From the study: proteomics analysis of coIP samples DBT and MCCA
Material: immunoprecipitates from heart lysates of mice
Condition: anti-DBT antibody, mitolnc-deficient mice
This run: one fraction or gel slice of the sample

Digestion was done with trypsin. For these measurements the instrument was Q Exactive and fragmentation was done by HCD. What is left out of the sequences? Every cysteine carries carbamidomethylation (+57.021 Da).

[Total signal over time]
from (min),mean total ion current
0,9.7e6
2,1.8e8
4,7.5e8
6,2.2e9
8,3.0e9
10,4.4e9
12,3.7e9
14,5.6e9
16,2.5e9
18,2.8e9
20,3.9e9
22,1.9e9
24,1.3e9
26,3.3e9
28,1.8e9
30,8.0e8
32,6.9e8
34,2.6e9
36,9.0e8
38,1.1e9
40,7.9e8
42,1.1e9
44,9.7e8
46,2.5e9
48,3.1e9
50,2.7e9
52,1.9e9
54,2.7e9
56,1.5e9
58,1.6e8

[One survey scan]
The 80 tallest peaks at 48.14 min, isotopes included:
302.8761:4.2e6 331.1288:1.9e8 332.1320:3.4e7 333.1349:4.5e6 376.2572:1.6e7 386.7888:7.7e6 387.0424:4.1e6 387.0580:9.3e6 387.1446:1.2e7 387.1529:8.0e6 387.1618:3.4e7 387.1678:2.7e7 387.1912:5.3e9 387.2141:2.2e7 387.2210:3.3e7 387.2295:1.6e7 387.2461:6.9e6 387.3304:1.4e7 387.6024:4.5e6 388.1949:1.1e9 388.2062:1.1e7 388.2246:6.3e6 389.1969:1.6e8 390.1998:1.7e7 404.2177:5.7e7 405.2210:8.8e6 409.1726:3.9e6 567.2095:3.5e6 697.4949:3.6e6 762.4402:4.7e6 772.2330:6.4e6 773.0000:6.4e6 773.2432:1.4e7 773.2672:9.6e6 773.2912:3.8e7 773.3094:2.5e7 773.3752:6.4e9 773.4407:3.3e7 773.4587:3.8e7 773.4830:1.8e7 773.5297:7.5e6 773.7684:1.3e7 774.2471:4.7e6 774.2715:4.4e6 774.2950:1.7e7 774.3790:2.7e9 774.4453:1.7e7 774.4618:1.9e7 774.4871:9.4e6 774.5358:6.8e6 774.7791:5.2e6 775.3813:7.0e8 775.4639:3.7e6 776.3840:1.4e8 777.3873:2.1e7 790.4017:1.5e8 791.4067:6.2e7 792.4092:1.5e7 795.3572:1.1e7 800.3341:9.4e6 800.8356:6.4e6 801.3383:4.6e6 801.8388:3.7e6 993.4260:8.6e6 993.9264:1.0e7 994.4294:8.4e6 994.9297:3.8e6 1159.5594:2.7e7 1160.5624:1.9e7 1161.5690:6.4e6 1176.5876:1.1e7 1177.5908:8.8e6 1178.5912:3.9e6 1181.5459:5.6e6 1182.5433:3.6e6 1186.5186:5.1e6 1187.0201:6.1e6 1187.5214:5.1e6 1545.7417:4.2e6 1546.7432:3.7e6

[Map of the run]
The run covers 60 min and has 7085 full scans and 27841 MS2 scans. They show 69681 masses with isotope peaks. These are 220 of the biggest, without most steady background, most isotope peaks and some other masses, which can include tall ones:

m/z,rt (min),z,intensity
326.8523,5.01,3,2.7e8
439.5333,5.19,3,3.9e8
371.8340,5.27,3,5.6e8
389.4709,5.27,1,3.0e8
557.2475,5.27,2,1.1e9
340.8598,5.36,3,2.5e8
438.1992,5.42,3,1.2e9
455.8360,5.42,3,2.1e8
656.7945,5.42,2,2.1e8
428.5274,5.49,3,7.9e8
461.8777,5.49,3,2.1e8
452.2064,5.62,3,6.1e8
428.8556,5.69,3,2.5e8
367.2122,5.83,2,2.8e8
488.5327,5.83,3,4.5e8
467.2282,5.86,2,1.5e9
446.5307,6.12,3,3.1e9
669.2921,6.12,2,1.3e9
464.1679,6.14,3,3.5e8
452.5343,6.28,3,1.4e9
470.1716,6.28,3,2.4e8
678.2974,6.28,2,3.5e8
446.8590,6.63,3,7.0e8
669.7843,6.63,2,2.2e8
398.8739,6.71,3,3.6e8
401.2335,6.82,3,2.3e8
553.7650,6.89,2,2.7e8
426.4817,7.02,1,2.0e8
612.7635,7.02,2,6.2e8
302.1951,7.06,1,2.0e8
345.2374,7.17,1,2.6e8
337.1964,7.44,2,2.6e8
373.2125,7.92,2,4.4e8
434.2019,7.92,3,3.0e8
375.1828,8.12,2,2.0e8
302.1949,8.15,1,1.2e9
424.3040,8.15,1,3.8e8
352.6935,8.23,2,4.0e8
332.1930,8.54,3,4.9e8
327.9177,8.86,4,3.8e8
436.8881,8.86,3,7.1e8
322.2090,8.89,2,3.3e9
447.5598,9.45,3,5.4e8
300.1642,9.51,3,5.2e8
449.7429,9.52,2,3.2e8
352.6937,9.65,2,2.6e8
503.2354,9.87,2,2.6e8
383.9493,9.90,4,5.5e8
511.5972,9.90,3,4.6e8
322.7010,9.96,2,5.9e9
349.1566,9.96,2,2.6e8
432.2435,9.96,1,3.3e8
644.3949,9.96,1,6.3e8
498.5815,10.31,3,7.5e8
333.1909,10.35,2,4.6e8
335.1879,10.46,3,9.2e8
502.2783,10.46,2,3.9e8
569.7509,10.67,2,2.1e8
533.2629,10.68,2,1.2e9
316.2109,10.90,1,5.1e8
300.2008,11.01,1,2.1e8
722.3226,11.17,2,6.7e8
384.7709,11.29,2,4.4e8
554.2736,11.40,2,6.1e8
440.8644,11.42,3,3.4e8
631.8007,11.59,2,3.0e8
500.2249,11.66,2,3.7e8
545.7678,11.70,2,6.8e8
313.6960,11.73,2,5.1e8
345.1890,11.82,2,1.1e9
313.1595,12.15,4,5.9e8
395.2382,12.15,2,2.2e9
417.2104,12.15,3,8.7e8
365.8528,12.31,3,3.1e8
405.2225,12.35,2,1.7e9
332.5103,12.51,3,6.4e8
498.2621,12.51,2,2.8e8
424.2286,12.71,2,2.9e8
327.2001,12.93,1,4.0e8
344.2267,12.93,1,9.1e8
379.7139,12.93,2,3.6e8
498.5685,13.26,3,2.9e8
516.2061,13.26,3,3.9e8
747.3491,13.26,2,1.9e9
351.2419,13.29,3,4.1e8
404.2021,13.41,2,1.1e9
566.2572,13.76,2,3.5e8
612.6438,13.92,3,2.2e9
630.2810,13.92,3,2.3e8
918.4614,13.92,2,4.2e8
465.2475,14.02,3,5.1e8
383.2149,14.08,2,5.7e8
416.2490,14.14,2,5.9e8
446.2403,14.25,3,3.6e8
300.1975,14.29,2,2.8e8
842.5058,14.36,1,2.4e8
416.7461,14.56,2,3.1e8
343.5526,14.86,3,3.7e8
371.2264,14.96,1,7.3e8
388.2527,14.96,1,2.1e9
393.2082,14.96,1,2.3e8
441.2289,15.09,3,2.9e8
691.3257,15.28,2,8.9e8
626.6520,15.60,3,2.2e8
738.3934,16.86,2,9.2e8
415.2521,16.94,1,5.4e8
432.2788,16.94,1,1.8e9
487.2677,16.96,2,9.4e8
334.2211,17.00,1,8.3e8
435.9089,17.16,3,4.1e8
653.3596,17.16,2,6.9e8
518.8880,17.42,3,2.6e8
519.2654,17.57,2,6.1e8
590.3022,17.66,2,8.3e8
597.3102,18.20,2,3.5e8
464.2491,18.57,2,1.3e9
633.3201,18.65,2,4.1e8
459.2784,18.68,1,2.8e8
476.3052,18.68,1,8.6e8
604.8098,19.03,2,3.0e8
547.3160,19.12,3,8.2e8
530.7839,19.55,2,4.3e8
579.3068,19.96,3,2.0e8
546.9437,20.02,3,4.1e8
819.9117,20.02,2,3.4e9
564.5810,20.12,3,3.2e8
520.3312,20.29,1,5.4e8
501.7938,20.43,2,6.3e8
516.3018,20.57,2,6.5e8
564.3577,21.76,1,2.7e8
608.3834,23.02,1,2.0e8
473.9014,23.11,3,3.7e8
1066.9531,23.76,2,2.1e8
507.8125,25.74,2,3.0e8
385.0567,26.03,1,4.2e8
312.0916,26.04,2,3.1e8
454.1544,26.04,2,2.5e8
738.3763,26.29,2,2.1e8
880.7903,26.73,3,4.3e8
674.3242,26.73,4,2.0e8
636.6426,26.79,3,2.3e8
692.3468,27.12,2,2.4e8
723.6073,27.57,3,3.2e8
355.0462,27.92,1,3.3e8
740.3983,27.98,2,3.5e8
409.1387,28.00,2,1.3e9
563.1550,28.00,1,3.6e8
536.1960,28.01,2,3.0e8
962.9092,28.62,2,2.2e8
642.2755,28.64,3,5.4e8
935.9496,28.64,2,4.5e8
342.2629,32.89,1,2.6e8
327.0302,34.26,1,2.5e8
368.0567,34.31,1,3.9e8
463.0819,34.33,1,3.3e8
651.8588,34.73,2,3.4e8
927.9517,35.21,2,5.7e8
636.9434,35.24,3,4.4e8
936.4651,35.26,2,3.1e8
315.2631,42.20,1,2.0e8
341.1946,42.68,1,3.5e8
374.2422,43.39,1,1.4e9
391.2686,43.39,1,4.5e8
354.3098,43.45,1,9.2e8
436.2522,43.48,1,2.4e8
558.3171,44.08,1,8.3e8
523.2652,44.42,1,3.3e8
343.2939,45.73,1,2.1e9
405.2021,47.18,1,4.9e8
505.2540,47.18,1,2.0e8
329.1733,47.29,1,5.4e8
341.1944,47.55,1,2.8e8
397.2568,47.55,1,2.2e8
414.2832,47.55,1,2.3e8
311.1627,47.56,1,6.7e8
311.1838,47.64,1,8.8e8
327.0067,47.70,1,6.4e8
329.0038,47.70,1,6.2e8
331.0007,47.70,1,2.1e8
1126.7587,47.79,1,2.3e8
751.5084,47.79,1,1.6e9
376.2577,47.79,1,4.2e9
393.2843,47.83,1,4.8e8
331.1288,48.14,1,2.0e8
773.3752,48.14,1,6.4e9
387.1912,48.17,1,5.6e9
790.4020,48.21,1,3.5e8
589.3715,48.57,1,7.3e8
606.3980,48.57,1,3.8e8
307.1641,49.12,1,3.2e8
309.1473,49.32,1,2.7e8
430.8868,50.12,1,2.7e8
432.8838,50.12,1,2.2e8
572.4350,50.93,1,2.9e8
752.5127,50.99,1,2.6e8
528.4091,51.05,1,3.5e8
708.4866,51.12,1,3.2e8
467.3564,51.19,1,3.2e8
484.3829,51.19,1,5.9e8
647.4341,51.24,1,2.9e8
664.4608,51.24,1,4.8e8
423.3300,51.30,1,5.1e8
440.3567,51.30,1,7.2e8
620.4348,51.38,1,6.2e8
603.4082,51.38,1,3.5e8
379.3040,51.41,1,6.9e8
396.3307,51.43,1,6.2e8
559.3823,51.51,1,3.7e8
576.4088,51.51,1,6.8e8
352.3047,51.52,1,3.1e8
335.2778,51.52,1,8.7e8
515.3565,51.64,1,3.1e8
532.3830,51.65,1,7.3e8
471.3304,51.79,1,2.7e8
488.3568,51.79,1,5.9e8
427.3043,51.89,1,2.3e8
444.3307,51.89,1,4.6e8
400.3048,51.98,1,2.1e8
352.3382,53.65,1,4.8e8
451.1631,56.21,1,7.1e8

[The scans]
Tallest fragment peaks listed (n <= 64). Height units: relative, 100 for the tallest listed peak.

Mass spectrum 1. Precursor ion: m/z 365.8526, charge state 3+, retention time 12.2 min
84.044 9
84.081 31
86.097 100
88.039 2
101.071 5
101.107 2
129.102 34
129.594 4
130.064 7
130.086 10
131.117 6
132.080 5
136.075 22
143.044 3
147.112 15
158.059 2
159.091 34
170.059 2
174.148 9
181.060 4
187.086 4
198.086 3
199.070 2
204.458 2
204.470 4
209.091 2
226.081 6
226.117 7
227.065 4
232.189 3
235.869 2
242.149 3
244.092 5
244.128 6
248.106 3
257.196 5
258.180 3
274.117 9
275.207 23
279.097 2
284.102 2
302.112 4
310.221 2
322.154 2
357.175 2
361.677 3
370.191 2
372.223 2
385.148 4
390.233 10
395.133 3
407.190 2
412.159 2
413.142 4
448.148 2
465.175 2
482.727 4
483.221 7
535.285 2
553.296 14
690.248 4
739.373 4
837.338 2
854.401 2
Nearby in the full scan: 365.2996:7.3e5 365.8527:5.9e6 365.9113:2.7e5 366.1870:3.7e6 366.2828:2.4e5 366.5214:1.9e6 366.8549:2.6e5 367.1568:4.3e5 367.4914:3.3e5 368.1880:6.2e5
Best hit: IQDWYDKK
Estimated probability: 99%
Matched peaks:
* 86.097 = imm(L/I)
* 129.102 = y1-18
* 159.091 = imm(W)
* 84.081 = imm(K-17)
* 275.207 = y2
* 136.075 = imm(Y)
* 147.112 = y1
* 553.296 = y4
* 390.233 = y3
* 130.086 = y1-17
* 274.117 = int(DW-28)
* 84.044 = imm(Q-17)
* 483.221 = y7-17^2+
* 244.128 = int(DK)
* 244.092 = int(QD)
* 101.071 = imm(Q)
* 257.196 = y2-18
* 302.112 = int(DW)
* 482.727 = y7-18^2+
* 129.594 = y2-17^2+
* 739.373 = y5
* 361.677 = y5-17^2+
* 242.149 = b2
* 258.180 = y2-17
* 357.175 = b3
* 370.191 = y5^2+
* 88.039 = imm(D)
* 101.107 = imm(K)
* 535.285 = y4-18
* 372.223 = y3-18
* 407.190 = int(YDK)
* 854.401 = y6
* 465.175 = int(DWY)
* 279.097 = int(YD)

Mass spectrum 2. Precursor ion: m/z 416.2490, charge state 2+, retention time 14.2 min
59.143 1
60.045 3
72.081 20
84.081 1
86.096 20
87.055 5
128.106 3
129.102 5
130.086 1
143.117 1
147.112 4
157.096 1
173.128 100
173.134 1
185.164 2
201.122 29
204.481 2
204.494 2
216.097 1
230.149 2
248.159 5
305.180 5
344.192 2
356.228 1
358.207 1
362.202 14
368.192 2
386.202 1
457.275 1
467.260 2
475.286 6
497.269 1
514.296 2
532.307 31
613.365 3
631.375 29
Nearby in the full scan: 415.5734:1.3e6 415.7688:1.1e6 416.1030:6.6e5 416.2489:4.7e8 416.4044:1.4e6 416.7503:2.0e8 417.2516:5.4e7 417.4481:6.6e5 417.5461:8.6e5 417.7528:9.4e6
Best hit: SLVGLGGTK
Estimated probability: 99%
Matched peaks:
* 173.128 = a2
* 532.307 = y6
* 201.122 = b2
* 631.375 = y7
* 86.096 = imm(L/I)
* 72.081 = imm(V)
* 362.202 = y4
* 475.286 = y5
* 248.159 = y2
* 305.180 = y3
* 129.102 = y1-18
* 147.112 = y1
* 60.045 = a1
* 613.365 = y7-18
* 514.296 = y6-18
* 344.192 = y4-18
* 230.149 = y2-18
* 84.081 = imm(K-17)
* 216.097 = int(GGT)
* 457.275 = y5-18
* 130.086 = y1-17
* 157.096 = int(VG)

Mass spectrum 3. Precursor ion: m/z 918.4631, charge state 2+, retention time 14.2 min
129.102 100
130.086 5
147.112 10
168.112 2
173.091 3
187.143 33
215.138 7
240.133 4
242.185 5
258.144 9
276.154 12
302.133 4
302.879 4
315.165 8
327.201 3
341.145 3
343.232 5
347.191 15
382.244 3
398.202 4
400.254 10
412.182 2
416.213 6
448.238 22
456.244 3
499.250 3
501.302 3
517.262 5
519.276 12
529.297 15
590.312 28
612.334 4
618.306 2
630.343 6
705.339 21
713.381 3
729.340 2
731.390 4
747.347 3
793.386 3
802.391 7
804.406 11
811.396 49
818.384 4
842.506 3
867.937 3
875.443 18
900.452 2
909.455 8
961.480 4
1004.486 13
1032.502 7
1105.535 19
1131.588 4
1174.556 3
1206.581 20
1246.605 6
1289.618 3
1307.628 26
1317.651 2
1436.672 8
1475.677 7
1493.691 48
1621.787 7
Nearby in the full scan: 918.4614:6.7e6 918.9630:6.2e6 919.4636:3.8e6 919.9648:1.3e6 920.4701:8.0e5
Best hit: TLKGETTTEAVDAATAEK
Estimated probability: 99%
Matched peaks:
* 129.102 = y1-18
* 811.396 = y16^2+
* 1493.691 = y15
* 187.143 = a2
* 590.312 = y6
* 1307.628 = y13
* 448.238 = y4
* 705.339 = y7
* 1206.581 = y12
* 1105.535 = y11
* 875.443 = y9
* 529.297 = b5
* 347.191 = y3
* 1004.486 = y10
* 519.276 = y5
* 276.154 = y2
* 804.406 = y8
* 400.254 = b4
* 147.112 = y1
* 258.144 = y2-18
* 909.455 = p-18^2+
* 1436.672 = y14
* 315.165 = int(KGE)
* 1475.677 = y15-18
* 1621.787 = y16
* 215.138 = b2
* 802.391 = y16-18^2+
* 630.343 = b6
* 416.213 = int(KGET)
* 1246.605 = b12
* 130.086 = y1-17
* 242.185 = int(LK)
* 343.232 = b3
* 731.390 = b7
* 612.334 = b6-18
* 961.480 = b9
* 302.133 = int(TEA)
* 1131.588 = b11
* 173.091 = int(AT)
* 747.347 = y15^2+
* 382.244 = b4-18
* 713.381 = b7-18
* 1289.618 = y13-18
* 867.937 = y17^2+
* 501.302 = a5
* 1317.651 = b13

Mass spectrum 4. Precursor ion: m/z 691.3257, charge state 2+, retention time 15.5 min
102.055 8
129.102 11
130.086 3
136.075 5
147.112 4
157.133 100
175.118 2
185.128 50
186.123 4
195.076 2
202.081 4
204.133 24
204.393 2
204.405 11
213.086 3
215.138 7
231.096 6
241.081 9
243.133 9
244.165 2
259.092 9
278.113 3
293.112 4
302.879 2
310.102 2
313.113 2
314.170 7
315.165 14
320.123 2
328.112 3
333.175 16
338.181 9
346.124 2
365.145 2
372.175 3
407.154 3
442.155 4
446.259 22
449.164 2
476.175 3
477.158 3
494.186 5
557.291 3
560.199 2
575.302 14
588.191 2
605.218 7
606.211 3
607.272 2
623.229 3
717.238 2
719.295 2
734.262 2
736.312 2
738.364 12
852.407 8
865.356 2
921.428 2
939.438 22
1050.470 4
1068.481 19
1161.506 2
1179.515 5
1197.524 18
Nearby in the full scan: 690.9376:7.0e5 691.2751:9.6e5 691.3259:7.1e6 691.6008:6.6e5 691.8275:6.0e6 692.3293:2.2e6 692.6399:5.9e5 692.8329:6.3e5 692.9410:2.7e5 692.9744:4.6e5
Best hit: ALEESNYELEGK
Estimated probability: 99%
Matched peaks:
* 157.133 = a2
* 185.128 = b2
* 204.133 = y2
* 939.438 = y8
* 446.259 = y4
* 1068.481 = y9
* 1197.524 = y10
* 333.175 = y3
* 575.302 = y5
* 315.165 = y3-18
* 738.364 = y6
* 129.102 = y1-18
* 259.092 = int(EE)
* 243.133 = int(LE)
* 241.081 = int(EE-18)
* 852.407 = y7
* 102.055 = imm(E)
* 314.170 = b3
* 215.138 = int(LE-28)
* 231.096 = int(EE-28)
* 1179.515 = y10-18
* 494.186 = int(ESNY)
* 136.075 = imm(Y)
* 147.112 = y1
* 293.112 = int(YE)
* 186.123 = y2-18
* 202.081 = int(SN)
* 1050.470 = y9-18
* 557.291 = y5-18
* 372.175 = int(LEE)
* 407.154 = int(NYE)
* 328.112 = int(EES-18)
* 130.086 = y1-17
* 278.113 = int(NY)
* 365.145 = int(SNY)
* 346.124 = int(EES)
* 921.428 = y8-18

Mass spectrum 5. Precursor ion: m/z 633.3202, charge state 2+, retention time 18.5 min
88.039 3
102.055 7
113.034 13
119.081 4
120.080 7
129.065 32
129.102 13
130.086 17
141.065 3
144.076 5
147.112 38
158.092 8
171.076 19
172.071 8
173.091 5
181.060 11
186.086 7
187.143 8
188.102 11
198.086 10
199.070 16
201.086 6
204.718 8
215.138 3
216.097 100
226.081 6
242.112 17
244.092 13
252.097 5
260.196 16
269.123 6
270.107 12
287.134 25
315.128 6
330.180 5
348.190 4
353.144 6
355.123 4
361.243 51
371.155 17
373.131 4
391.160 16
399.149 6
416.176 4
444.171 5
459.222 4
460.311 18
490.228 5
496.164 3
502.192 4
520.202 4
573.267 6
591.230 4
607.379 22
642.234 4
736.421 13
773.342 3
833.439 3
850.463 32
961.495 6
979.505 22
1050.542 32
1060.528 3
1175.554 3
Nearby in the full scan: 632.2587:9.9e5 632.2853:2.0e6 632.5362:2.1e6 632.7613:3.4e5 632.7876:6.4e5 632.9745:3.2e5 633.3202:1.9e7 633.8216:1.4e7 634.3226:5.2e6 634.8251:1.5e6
Best hit: TNAENEFVTIK
Estimated probability: 99%
Matched peaks:
* 216.097 = b2
* 361.243 = y3
* 147.112 = y1
* 1050.542 = y9
* 850.463 = y7
* 287.134 = b3
* 979.505 = y8
* 607.379 = y5
* 460.311 = y4
* 130.086 = y1-17
* 260.196 = y2
* 391.160 = int(NEF)
* 199.070 = b2-17
* 244.092 = int(EN)
* 736.421 = y6
* 129.102 = y1-18
* 270.107 = b3-17
* 188.102 = a2
* 198.086 = b2-18
* 187.143 = int(TI-28)
* 158.092 = int(NA-28)
* 102.055 = imm(E)
* 120.080 = imm(F)
* 186.086 = int(NA)
* 315.128 = int(NAE)
* 201.086 = int(AE)
* 399.149 = b4-17
* 269.123 = b3-18
* 961.495 = y8-18
* 226.081 = int(EN-18)
* 173.091 = int(AE-28)
* 330.180 = int(FVT-18)
* 490.228 = int(NEFV)
* 444.171 = int(AENE)
* 348.190 = int(FVT)
* 373.131 = int(ENE)
* 355.123 = int(ENE-18)
* 416.176 = b4
* 642.234 = b6-17
* 520.202 = int(ENEF)
* 833.439 = y7-17
* 215.138 = int(TI)

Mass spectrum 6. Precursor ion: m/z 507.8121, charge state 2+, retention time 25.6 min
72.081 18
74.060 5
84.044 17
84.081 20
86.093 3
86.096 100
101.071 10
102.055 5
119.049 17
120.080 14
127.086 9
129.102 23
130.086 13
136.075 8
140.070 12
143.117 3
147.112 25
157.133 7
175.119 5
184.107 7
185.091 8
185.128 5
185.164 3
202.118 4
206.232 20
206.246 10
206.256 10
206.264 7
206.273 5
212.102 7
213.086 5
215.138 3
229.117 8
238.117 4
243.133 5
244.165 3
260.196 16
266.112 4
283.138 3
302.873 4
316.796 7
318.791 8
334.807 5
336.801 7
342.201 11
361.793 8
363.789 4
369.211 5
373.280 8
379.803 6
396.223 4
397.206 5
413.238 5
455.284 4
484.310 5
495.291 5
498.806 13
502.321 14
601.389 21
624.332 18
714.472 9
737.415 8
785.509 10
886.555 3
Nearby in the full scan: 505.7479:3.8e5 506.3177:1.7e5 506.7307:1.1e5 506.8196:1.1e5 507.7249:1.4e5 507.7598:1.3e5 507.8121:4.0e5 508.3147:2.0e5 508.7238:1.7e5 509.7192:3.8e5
Best hit: QTALVELLK
Estimated probability: 99%
Matched peaks:
* 86.096 = imm(L/I)
* 147.112 = y1
* 129.102 = y1-18
* 601.389 = y5
* 84.081 = imm(K-17)
* 624.332 = b6-18
* 72.081 = imm(V)
* 84.044 = imm(E-18)
* 260.196 = y2
* 502.321 = y4
* 130.086 = y1-17
* 498.806 = p-18^2+
* 342.201 = int(LVE)
* 785.509 = y7
* 101.071 = a1
* 714.472 = y6
* 737.415 = b7-18
* 373.280 = y3
* 229.117 = int(VE)
* 157.133 = int(AL-28)
* 212.102 = b2-18
* 397.206 = b4-17
* 102.055 = imm(E)
* 484.310 = y4-18
* 243.133 = int(EL)
* 413.238 = int(ALVE)
* 185.128 = int(AL)
* 495.291 = b5-18
* 74.060 = imm(T)
* 213.086 = b2-17
* 396.223 = b4-18
* 455.284 = int(LVEL)
* 202.118 = a2
* 215.138 = int(EL-28)
* 886.555 = y8
* 283.138 = b3-18

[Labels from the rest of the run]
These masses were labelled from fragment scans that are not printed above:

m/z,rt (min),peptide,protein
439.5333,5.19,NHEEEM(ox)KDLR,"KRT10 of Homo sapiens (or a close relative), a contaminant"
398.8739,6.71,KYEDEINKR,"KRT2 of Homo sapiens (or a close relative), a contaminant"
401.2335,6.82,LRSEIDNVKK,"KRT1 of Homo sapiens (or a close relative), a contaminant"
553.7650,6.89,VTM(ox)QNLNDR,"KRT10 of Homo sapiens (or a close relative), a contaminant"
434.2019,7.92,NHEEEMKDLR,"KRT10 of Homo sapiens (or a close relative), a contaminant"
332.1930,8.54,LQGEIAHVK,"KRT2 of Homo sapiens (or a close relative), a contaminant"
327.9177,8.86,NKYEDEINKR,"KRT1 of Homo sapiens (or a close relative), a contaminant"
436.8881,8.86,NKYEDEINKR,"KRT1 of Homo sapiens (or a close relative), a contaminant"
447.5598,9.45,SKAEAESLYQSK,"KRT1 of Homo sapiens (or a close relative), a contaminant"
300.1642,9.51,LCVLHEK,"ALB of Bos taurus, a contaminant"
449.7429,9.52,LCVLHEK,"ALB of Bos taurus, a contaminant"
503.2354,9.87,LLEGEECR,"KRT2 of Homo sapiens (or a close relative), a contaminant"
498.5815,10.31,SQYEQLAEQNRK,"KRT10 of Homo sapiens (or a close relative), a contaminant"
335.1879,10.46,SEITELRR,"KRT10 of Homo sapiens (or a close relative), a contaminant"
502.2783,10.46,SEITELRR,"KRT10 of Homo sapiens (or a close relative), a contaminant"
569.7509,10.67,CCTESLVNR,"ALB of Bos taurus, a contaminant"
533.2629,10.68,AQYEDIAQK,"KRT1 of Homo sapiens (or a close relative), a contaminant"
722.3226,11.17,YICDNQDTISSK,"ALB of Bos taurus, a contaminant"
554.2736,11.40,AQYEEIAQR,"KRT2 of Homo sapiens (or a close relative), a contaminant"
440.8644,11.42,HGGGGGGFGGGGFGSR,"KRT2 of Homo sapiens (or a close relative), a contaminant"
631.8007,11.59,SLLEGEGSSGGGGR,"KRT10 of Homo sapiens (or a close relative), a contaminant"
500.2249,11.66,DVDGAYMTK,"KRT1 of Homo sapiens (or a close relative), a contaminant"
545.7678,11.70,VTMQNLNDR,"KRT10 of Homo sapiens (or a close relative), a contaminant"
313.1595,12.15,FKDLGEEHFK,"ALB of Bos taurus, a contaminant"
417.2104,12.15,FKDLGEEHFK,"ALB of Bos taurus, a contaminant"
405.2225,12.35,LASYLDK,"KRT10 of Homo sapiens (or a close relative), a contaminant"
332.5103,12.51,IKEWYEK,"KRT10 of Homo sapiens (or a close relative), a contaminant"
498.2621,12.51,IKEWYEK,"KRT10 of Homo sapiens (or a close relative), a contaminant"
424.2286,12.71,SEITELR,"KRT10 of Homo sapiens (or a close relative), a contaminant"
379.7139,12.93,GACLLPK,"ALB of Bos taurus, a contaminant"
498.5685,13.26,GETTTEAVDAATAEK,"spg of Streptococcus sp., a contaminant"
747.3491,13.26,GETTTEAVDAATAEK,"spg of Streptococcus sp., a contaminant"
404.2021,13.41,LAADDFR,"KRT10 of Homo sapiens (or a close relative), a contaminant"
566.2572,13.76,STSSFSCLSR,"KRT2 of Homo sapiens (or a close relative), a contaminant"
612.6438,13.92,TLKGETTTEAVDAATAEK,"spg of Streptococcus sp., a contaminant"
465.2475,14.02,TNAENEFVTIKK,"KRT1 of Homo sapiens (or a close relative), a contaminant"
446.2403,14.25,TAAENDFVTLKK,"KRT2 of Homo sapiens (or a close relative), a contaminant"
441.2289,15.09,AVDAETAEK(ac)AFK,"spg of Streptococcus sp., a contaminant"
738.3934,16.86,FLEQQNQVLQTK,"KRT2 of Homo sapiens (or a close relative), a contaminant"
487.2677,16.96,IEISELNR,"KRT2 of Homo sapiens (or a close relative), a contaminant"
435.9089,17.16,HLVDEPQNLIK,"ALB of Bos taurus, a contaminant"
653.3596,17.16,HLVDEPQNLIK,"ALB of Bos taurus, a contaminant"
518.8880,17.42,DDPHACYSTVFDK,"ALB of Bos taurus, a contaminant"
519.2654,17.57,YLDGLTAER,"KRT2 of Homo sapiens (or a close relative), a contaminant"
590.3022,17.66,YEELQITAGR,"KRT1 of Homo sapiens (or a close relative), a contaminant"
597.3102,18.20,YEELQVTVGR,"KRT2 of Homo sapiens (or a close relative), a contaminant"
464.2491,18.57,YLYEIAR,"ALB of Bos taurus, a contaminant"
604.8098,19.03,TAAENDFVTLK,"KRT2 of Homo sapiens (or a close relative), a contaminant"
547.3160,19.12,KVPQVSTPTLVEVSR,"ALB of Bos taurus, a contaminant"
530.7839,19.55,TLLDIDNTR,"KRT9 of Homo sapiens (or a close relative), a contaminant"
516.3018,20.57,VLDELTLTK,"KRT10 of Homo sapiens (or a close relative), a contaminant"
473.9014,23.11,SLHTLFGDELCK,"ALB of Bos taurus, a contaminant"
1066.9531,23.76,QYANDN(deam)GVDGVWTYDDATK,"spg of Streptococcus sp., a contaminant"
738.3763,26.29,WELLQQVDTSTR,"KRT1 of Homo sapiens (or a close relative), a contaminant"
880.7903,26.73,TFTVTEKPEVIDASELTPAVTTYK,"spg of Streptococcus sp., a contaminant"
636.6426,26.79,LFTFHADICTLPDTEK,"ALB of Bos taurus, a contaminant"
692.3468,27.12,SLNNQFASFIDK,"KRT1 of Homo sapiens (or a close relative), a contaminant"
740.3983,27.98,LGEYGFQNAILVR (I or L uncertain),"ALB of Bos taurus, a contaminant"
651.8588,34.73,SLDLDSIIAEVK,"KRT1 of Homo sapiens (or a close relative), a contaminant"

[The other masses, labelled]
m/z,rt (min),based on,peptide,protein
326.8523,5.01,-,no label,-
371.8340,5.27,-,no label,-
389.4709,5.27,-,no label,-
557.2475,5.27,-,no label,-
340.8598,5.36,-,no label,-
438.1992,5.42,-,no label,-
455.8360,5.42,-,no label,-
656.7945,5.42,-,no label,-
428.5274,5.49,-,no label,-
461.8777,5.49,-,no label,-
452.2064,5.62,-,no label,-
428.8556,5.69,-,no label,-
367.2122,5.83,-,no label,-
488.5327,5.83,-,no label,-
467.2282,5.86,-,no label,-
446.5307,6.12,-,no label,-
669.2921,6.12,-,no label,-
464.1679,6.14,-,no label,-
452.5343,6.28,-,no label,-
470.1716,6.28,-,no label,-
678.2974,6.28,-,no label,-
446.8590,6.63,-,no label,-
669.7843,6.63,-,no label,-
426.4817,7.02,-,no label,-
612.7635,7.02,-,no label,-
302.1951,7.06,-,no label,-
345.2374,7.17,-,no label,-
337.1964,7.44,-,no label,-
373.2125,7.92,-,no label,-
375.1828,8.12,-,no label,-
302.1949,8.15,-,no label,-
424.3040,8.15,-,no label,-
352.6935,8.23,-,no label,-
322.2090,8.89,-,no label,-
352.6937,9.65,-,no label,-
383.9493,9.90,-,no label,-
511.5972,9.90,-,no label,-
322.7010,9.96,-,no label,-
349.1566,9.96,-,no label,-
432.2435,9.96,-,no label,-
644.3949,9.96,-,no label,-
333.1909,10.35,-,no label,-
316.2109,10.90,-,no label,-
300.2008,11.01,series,"likely a PEG-type polymer or detergent, in a series with steps of C2H4O",-
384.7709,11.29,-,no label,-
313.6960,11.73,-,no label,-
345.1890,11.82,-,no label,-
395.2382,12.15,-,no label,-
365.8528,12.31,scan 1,IQDWYDKK,"KRT9 of Homo sapiens (or a close relative), a contaminant"
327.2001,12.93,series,"likely a PEG-type polymer or detergent, in a series with steps of C2H4O",-
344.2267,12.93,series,"likely a PEG-type polymer or detergent, in a series with steps of C2H4O",-
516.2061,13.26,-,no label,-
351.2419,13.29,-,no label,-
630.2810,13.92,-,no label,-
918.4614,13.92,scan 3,TLKGETTTEAVDAATAEK,"spg of Streptococcus sp., a contaminant"
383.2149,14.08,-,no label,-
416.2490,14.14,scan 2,SLVGLGGTK,"KRT2 of Homo sapiens (or a close relative), a contaminant"
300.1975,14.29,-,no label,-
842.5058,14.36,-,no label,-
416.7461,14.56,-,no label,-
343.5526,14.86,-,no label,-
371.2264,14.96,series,"likely a PEG-type polymer or detergent, in a series with steps of C2H4O",-
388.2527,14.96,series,"likely a PEG-type polymer or detergent, in a series with steps of C2H4O",-
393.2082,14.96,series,"likely a PEG-type polymer or detergent, in a series with steps of C2H4O",-
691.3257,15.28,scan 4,ALEESNYELEGK,"KRT10 of Homo sapiens (or a close relative), a contaminant"
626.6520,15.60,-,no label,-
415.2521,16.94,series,"likely a PEG-type polymer or detergent, in a series with steps of C2H4O",-
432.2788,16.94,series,"likely a PEG-type polymer or detergent, in a series with steps of C2H4O",-
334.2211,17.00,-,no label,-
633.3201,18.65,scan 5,TNAENEFVTIK,"KRT1 of Homo sapiens (or a close relative), a contaminant"
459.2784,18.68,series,"likely a PEG-type polymer or detergent, in a series with steps of C2H4O",-
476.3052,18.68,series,"likely a PEG-type polymer or detergent, in a series with steps of C2H4O",-
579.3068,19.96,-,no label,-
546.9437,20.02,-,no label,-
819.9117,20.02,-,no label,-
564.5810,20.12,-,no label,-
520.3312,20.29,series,"likely a PEG-type polymer or detergent, in a series with steps of C2H4O",-
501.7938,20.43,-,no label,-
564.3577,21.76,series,"likely a PEG-type polymer or detergent, in a series with steps of C2H4O",-
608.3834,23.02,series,"likely a PEG-type polymer or detergent, in a series with steps of C2H4O",-
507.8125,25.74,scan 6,QTALVELLK,"ALB of Bos taurus, a contaminant"
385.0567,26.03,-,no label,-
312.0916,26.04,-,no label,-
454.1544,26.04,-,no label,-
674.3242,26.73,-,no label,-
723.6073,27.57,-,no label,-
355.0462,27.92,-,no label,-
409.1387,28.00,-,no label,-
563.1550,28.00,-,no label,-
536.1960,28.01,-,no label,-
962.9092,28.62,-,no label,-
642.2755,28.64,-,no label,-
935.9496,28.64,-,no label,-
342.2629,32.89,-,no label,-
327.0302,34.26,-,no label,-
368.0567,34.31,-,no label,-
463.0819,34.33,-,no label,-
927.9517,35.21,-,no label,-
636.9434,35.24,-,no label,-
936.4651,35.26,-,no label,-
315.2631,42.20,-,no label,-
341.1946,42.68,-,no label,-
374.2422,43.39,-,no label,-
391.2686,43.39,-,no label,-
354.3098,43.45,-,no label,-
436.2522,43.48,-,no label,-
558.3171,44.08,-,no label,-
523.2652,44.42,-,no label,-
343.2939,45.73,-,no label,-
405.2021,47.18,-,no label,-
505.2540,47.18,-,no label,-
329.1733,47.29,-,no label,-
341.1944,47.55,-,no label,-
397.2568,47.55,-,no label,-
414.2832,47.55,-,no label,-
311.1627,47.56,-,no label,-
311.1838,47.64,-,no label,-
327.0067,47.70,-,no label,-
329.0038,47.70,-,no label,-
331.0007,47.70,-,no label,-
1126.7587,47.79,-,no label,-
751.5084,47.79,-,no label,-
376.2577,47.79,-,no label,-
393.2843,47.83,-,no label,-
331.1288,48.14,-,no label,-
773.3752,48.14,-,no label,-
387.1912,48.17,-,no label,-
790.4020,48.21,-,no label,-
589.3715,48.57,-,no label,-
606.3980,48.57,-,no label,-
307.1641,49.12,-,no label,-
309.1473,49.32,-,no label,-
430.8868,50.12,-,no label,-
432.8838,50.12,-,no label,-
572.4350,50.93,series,"likely a PEG-type polymer or detergent, in a series with steps of C2H4O",-
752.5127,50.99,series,"likely a PEG-type polymer or detergent, in a series with steps of C2H4O",-
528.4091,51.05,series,"likely a PEG-type polymer or detergent, in a series with steps of C2H4O",-
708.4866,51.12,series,"likely a PEG-type polymer or detergent, in a series with steps of C2H4O",-
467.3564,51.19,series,"likely a PEG-type polymer or detergent, in a series with steps of C2H4O",-
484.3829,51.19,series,"likely a PEG-type polymer or detergent, in a series with steps of C2H4O",-
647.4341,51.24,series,"likely a PEG-type polymer or detergent, in a series with steps of C2H4O",-
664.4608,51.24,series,"likely a PEG-type polymer or detergent, in a series with steps of C2H4O",-
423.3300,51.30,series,"likely a PEG-type polymer or detergent, in a series with steps of C2H4O",-
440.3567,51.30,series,"likely a PEG-type polymer or detergent, in a series with steps of C2H4O",-
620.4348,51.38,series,"likely a PEG-type polymer or detergent, in a series with steps of C2H4O",-
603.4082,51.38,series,"likely a PEG-type polymer or detergent, in a series with steps of C2H4O",-
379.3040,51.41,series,"likely a PEG-type polymer or detergent, in a series with steps of C2H4O",-
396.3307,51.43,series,"likely a PEG-type polymer or detergent, in a series with steps of C2H4O",-
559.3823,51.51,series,"likely a PEG-type polymer or detergent, in a series with steps of C2H4O",-
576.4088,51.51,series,"likely a PEG-type polymer or detergent, in a series with steps of C2H4O",-
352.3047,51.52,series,"likely a PEG-type polymer or detergent, in a series with steps of C2H4O",-
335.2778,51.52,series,"likely a PEG-type polymer or detergent, in a series with steps of C2H4O",-
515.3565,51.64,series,"likely a PEG-type polymer or detergent, in a series with steps of C2H4O",-
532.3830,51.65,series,"likely a PEG-type polymer or detergent, in a series with steps of C2H4O",-
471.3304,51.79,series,"likely a PEG-type polymer or detergent, in a series with steps of C2H4O",-
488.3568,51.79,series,"likely a PEG-type polymer or detergent, in a series with steps of C2H4O",-
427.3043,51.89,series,"likely a PEG-type polymer or detergent, in a series with steps of C2H4O",-
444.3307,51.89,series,"likely a PEG-type polymer or detergent, in a series with steps of C2H4O",-
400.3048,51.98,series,"likely a PEG-type polymer or detergent, in a series with steps of C2H4O",-
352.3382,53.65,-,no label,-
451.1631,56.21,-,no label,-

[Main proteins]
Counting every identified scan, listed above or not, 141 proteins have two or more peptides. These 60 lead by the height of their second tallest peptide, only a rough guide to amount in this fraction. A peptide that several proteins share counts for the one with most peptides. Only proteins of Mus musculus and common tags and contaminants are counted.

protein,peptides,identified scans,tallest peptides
"Immunoglobulin G-binding protein G (spg, P06654, Streptococcus sp.), a common contaminant",68,247,2.2e9 1.9e9 4.3e8
"Albumin (ALB, P02769, Bos taurus), a common contaminant",100,371,1.3e9 1.3e9 9.8e8
"Keratin, type I cytoskeletal 10 (KRT10, P13645, Homo sapiens), a common contaminant",61,197,1.7e9 1.1e9 9.2e8
"Keratin, type II cytoskeletal 2 epidermal (KRT2, P35908, Homo sapiens), a common contaminant",85,224,9.4e8 9.2e8 8.8e8
"Keratin, type II cytoskeletal 1 (KRT1, P04264, Homo sapiens), a common contaminant",69,269,1.2e9 9.1e8 8.3e8
"Keratin, type I cytoskeletal 9 (KRT9, P35527, Homo sapiens), a common contaminant",48,151,4.3e8 3.2e8 3.1e8
"Trypsin (P00761, Sus scrofa), a common contaminant",13,60,5.7e9 8.2e7 3.7e7
"Keratin, type II cytoskeletal 5 (KRT5, P13647, Homo sapiens), a common contaminant",33,49,7.6e7 7.0e7 6.2e7
"Keratin, type I cytoskeletal 14 (KRT14, P02533, Homo sapiens), a common contaminant",27,52,5.7e7 5.7e7 5.1e7
"Collagen alpha-1(III) chain (Col3a1, P08121)",17,19,4.9e7 4.0e7 1.9e7
"Basement membrane-specific heparan sulfate proteoglycan core protein (Hspg2, E9PZ16)",103,152,3.9e7 2.9e7 2.5e7
"Collagen alpha-1(I) chain (Col1a1, P11087)",15,18,3.0e7 2.7e7 2.1e7
"ADP/ATP translocase 1 (Slc25a4, P48962)",17,25,6.9e7 2.6e7 2.5e7
"Albumin (ALB, P02768, Homo sapiens), a common contaminant",14,18,3.0e7 2.6e7 7.0e6
"Myosin-6 (Myh6, Q02566)",88,123,2.6e7 2.3e7 2.2e7
"Lipoamide acyltransferase component of branched-chain alpha-keto acid dehydrogenase complex, mitochondrial (Dbt, P53395)",20,30,3.3e7 2.2e7 1.8e7
"Collagen alpha-1(IV) chain (Col4a1, P02463)",7,10,2.4e7 2.2e7 1.6e7
"Titin (Ttn, A2ASS6)",680,789,2.6e7 1.9e7 1.8e7
"Keratin, type II cytoskeletal 6A (KRT6A, P02538, Homo sapiens), a common contaminant",19,23,2.0e7 1.8e7 1.7e7
"Laminin subunit alpha-2 (Lama2, Q60675)",58,67,3.2e7 1.7e7 1.6e7
"Serotransferrin (TF, Q29443, Bos taurus), a common contaminant",26,32,2.5e7 1.5e7 1.4e7
"Collagen alpha-2(IV) chain (Col4a2, P08122)",12,16,1.7e7 1.5e7 1.1e7
"Filaggrin-2 (FLG2, Q5D862, Homo sapiens), a common contaminant",6,7,1.6e7 1.5e7 1.1e7
"2-oxoisovalerate dehydrogenase subunit alpha, mitochondrial (Bckdha, P50136)",12,18,1.8e7 1.2e7 1.2e7
"Sarcoplasmic/endoplasmic reticulum calcium ATPase 2 (Atp2a2, O55143)",28,39,1.2e7 1.1e7 1.0e7
"Keratin, type I cytoskeletal 16 (KRT16, P08779, Homo sapiens), a common contaminant",14,24,1.6e7 1.1e7 8.1e6
"Hornerin (HRNR, Q86YZ3, Homo sapiens), a common contaminant",13,20,6.3e7 1.1e7 4.8e6
"Actin, aortic smooth muscle (Acta2, P62737) (or a close relative)",10,12,1.5e7 1.1e7 6.1e6
"trypsin (Try10, Q792Z1)",3,9,2.2e7 1.1e7 2.8e6
"Desmoplakin (Dsp, E9Q557)",43,50,1.1e7 1.0e7 1.0e7
"Laminin subunit gamma-1 (Lamc1, P02468)",36,43,1.0e7 1.0e7 1.0e7
"Heterogeneous nuclear ribonucleoprotein U (Hnrnpu, Q8VEK3)",10,13,1.0e7 1.0e7 8.9e6
"Keratin, type II cuticular Hb5 (Krt85, Q9Z2T6), a common contaminant",10,12,1.4e7 1.0e7 9.9e6
"Obscurin (Obscn, A2AAJ9)",30,32,1.2e7 9.2e6 6.0e6
"Trifunctional enzyme subunit alpha, mitochondrial (Hadha, Q8BMS1)",15,16,1.1e7 9.0e6 8.1e6
"Collagen alpha-2(I) chain (Col1a2, Q01149)",15,16,2.9e7 8.5e6 8.2e6
"ATP synthase F(1) complex subunit alpha, mitochondrial (Atp5f1a, Q03265)",12,15,1.2e7 8.3e6 7.7e6
"Collagen alpha-2(VI) chain (Col6a2, Q02788)",12,12,1.0e7 8.2e6 7.8e6
"Keratin, type I cytoskeletal 17 (KRT17, Q04695, Homo sapiens), a common contaminant",5,6,1.2e7 8.1e6 4.6e6
"Collagen alpha-1(VI) chain (Col6a1, Q04857)",12,13,8.2e6 6.7e6 6.2e6
"Junction plakoglobin (Jup, Q02257)",20,23,8.4e6 6.3e6 5.4e6
"Keratin, type I cytoskeletal 17 (Krt17, Q9QWL7), a common contaminant",5,6,8.1e6 5.7e6 3.7e6
"Ryanodine receptor 2 (Ryr2, E9Q401)",65,75,5.3e6 5.3e6 5.2e6
"Alpha-1-antiproteinase (SERPINA1, P34955, Bos taurus), a common contaminant",8,9,7.7e6 5.3e6 2.2e6
"Glyceraldehyde-3-phosphate dehydrogenase (Gapdh, P16858)",5,5,1.1e7 5.1e6 2.9e6
"Cytoplasmic dynein 1 heavy chain 1 (Dync1h1, Q9JHU4)",47,49,6.0e6 5.0e6 4.9e6
"Desmoglein-1 (DSG1, Q02413, Homo sapiens), a common contaminant",13,13,6.3e6 4.9e6 3.8e6
"ATP-dependent RNA helicase A (Dhx9, O70133)",23,26,4.9e6 4.8e6 4.1e6
"Filamin-C (Flnc, Q8VHX6)",30,32,6.1e6 4.7e6 3.2e6
"Fibrillin-1 (Fbn1, Q61554)",16,18,4.8e6 4.5e6 4.4e6
"Laminin subunit beta-2 (Lamb2, Q61292)",22,24,4.7e6 4.3e6 3.4e6
"Alpha-2-macroglobulin (A2M, Q7SIH1, Bos taurus), a common contaminant",13,13,4.5e6 4.3e6 4.2e6
"Transthyretin (TTR, O46375, Bos taurus), a common contaminant",6,6,8.5e6 4.3e6 3.2e6
"Ubiquitin-ribosomal protein eS31 fusion protein (Rps27a, P62983) (or a close relative)",2,2,7.0e6 4.3e6
"Heterogeneous nuclear ribonucleoprotein L (Hnrnpl, Q8R081)",7,8,6.9e6 4.2e6 3.9e6
"Histone H1.4 (H1-4, P43274)",5,5,7.3e6 4.2e6 3.8e6
"Laminin subunit alpha-5 (Lama5, Q61001)",14,14,7.9e6 4.1e6 2.6e6
"3-ketoacyl-CoA thiolase, mitochondrial (Acaa2, Q8BWT1)",9,9,5.3e6 4.0e6 3.5e6
"Isocitrate dehydrogenase [NADP], mitochondrial (Idh2, P54071)",7,9,7.2e6 4.0e6 2.4e6
"Collagen alpha-1(XV) chain (Col15a1, O35206)",8,8,5.2e6 4.0e6 3.5e6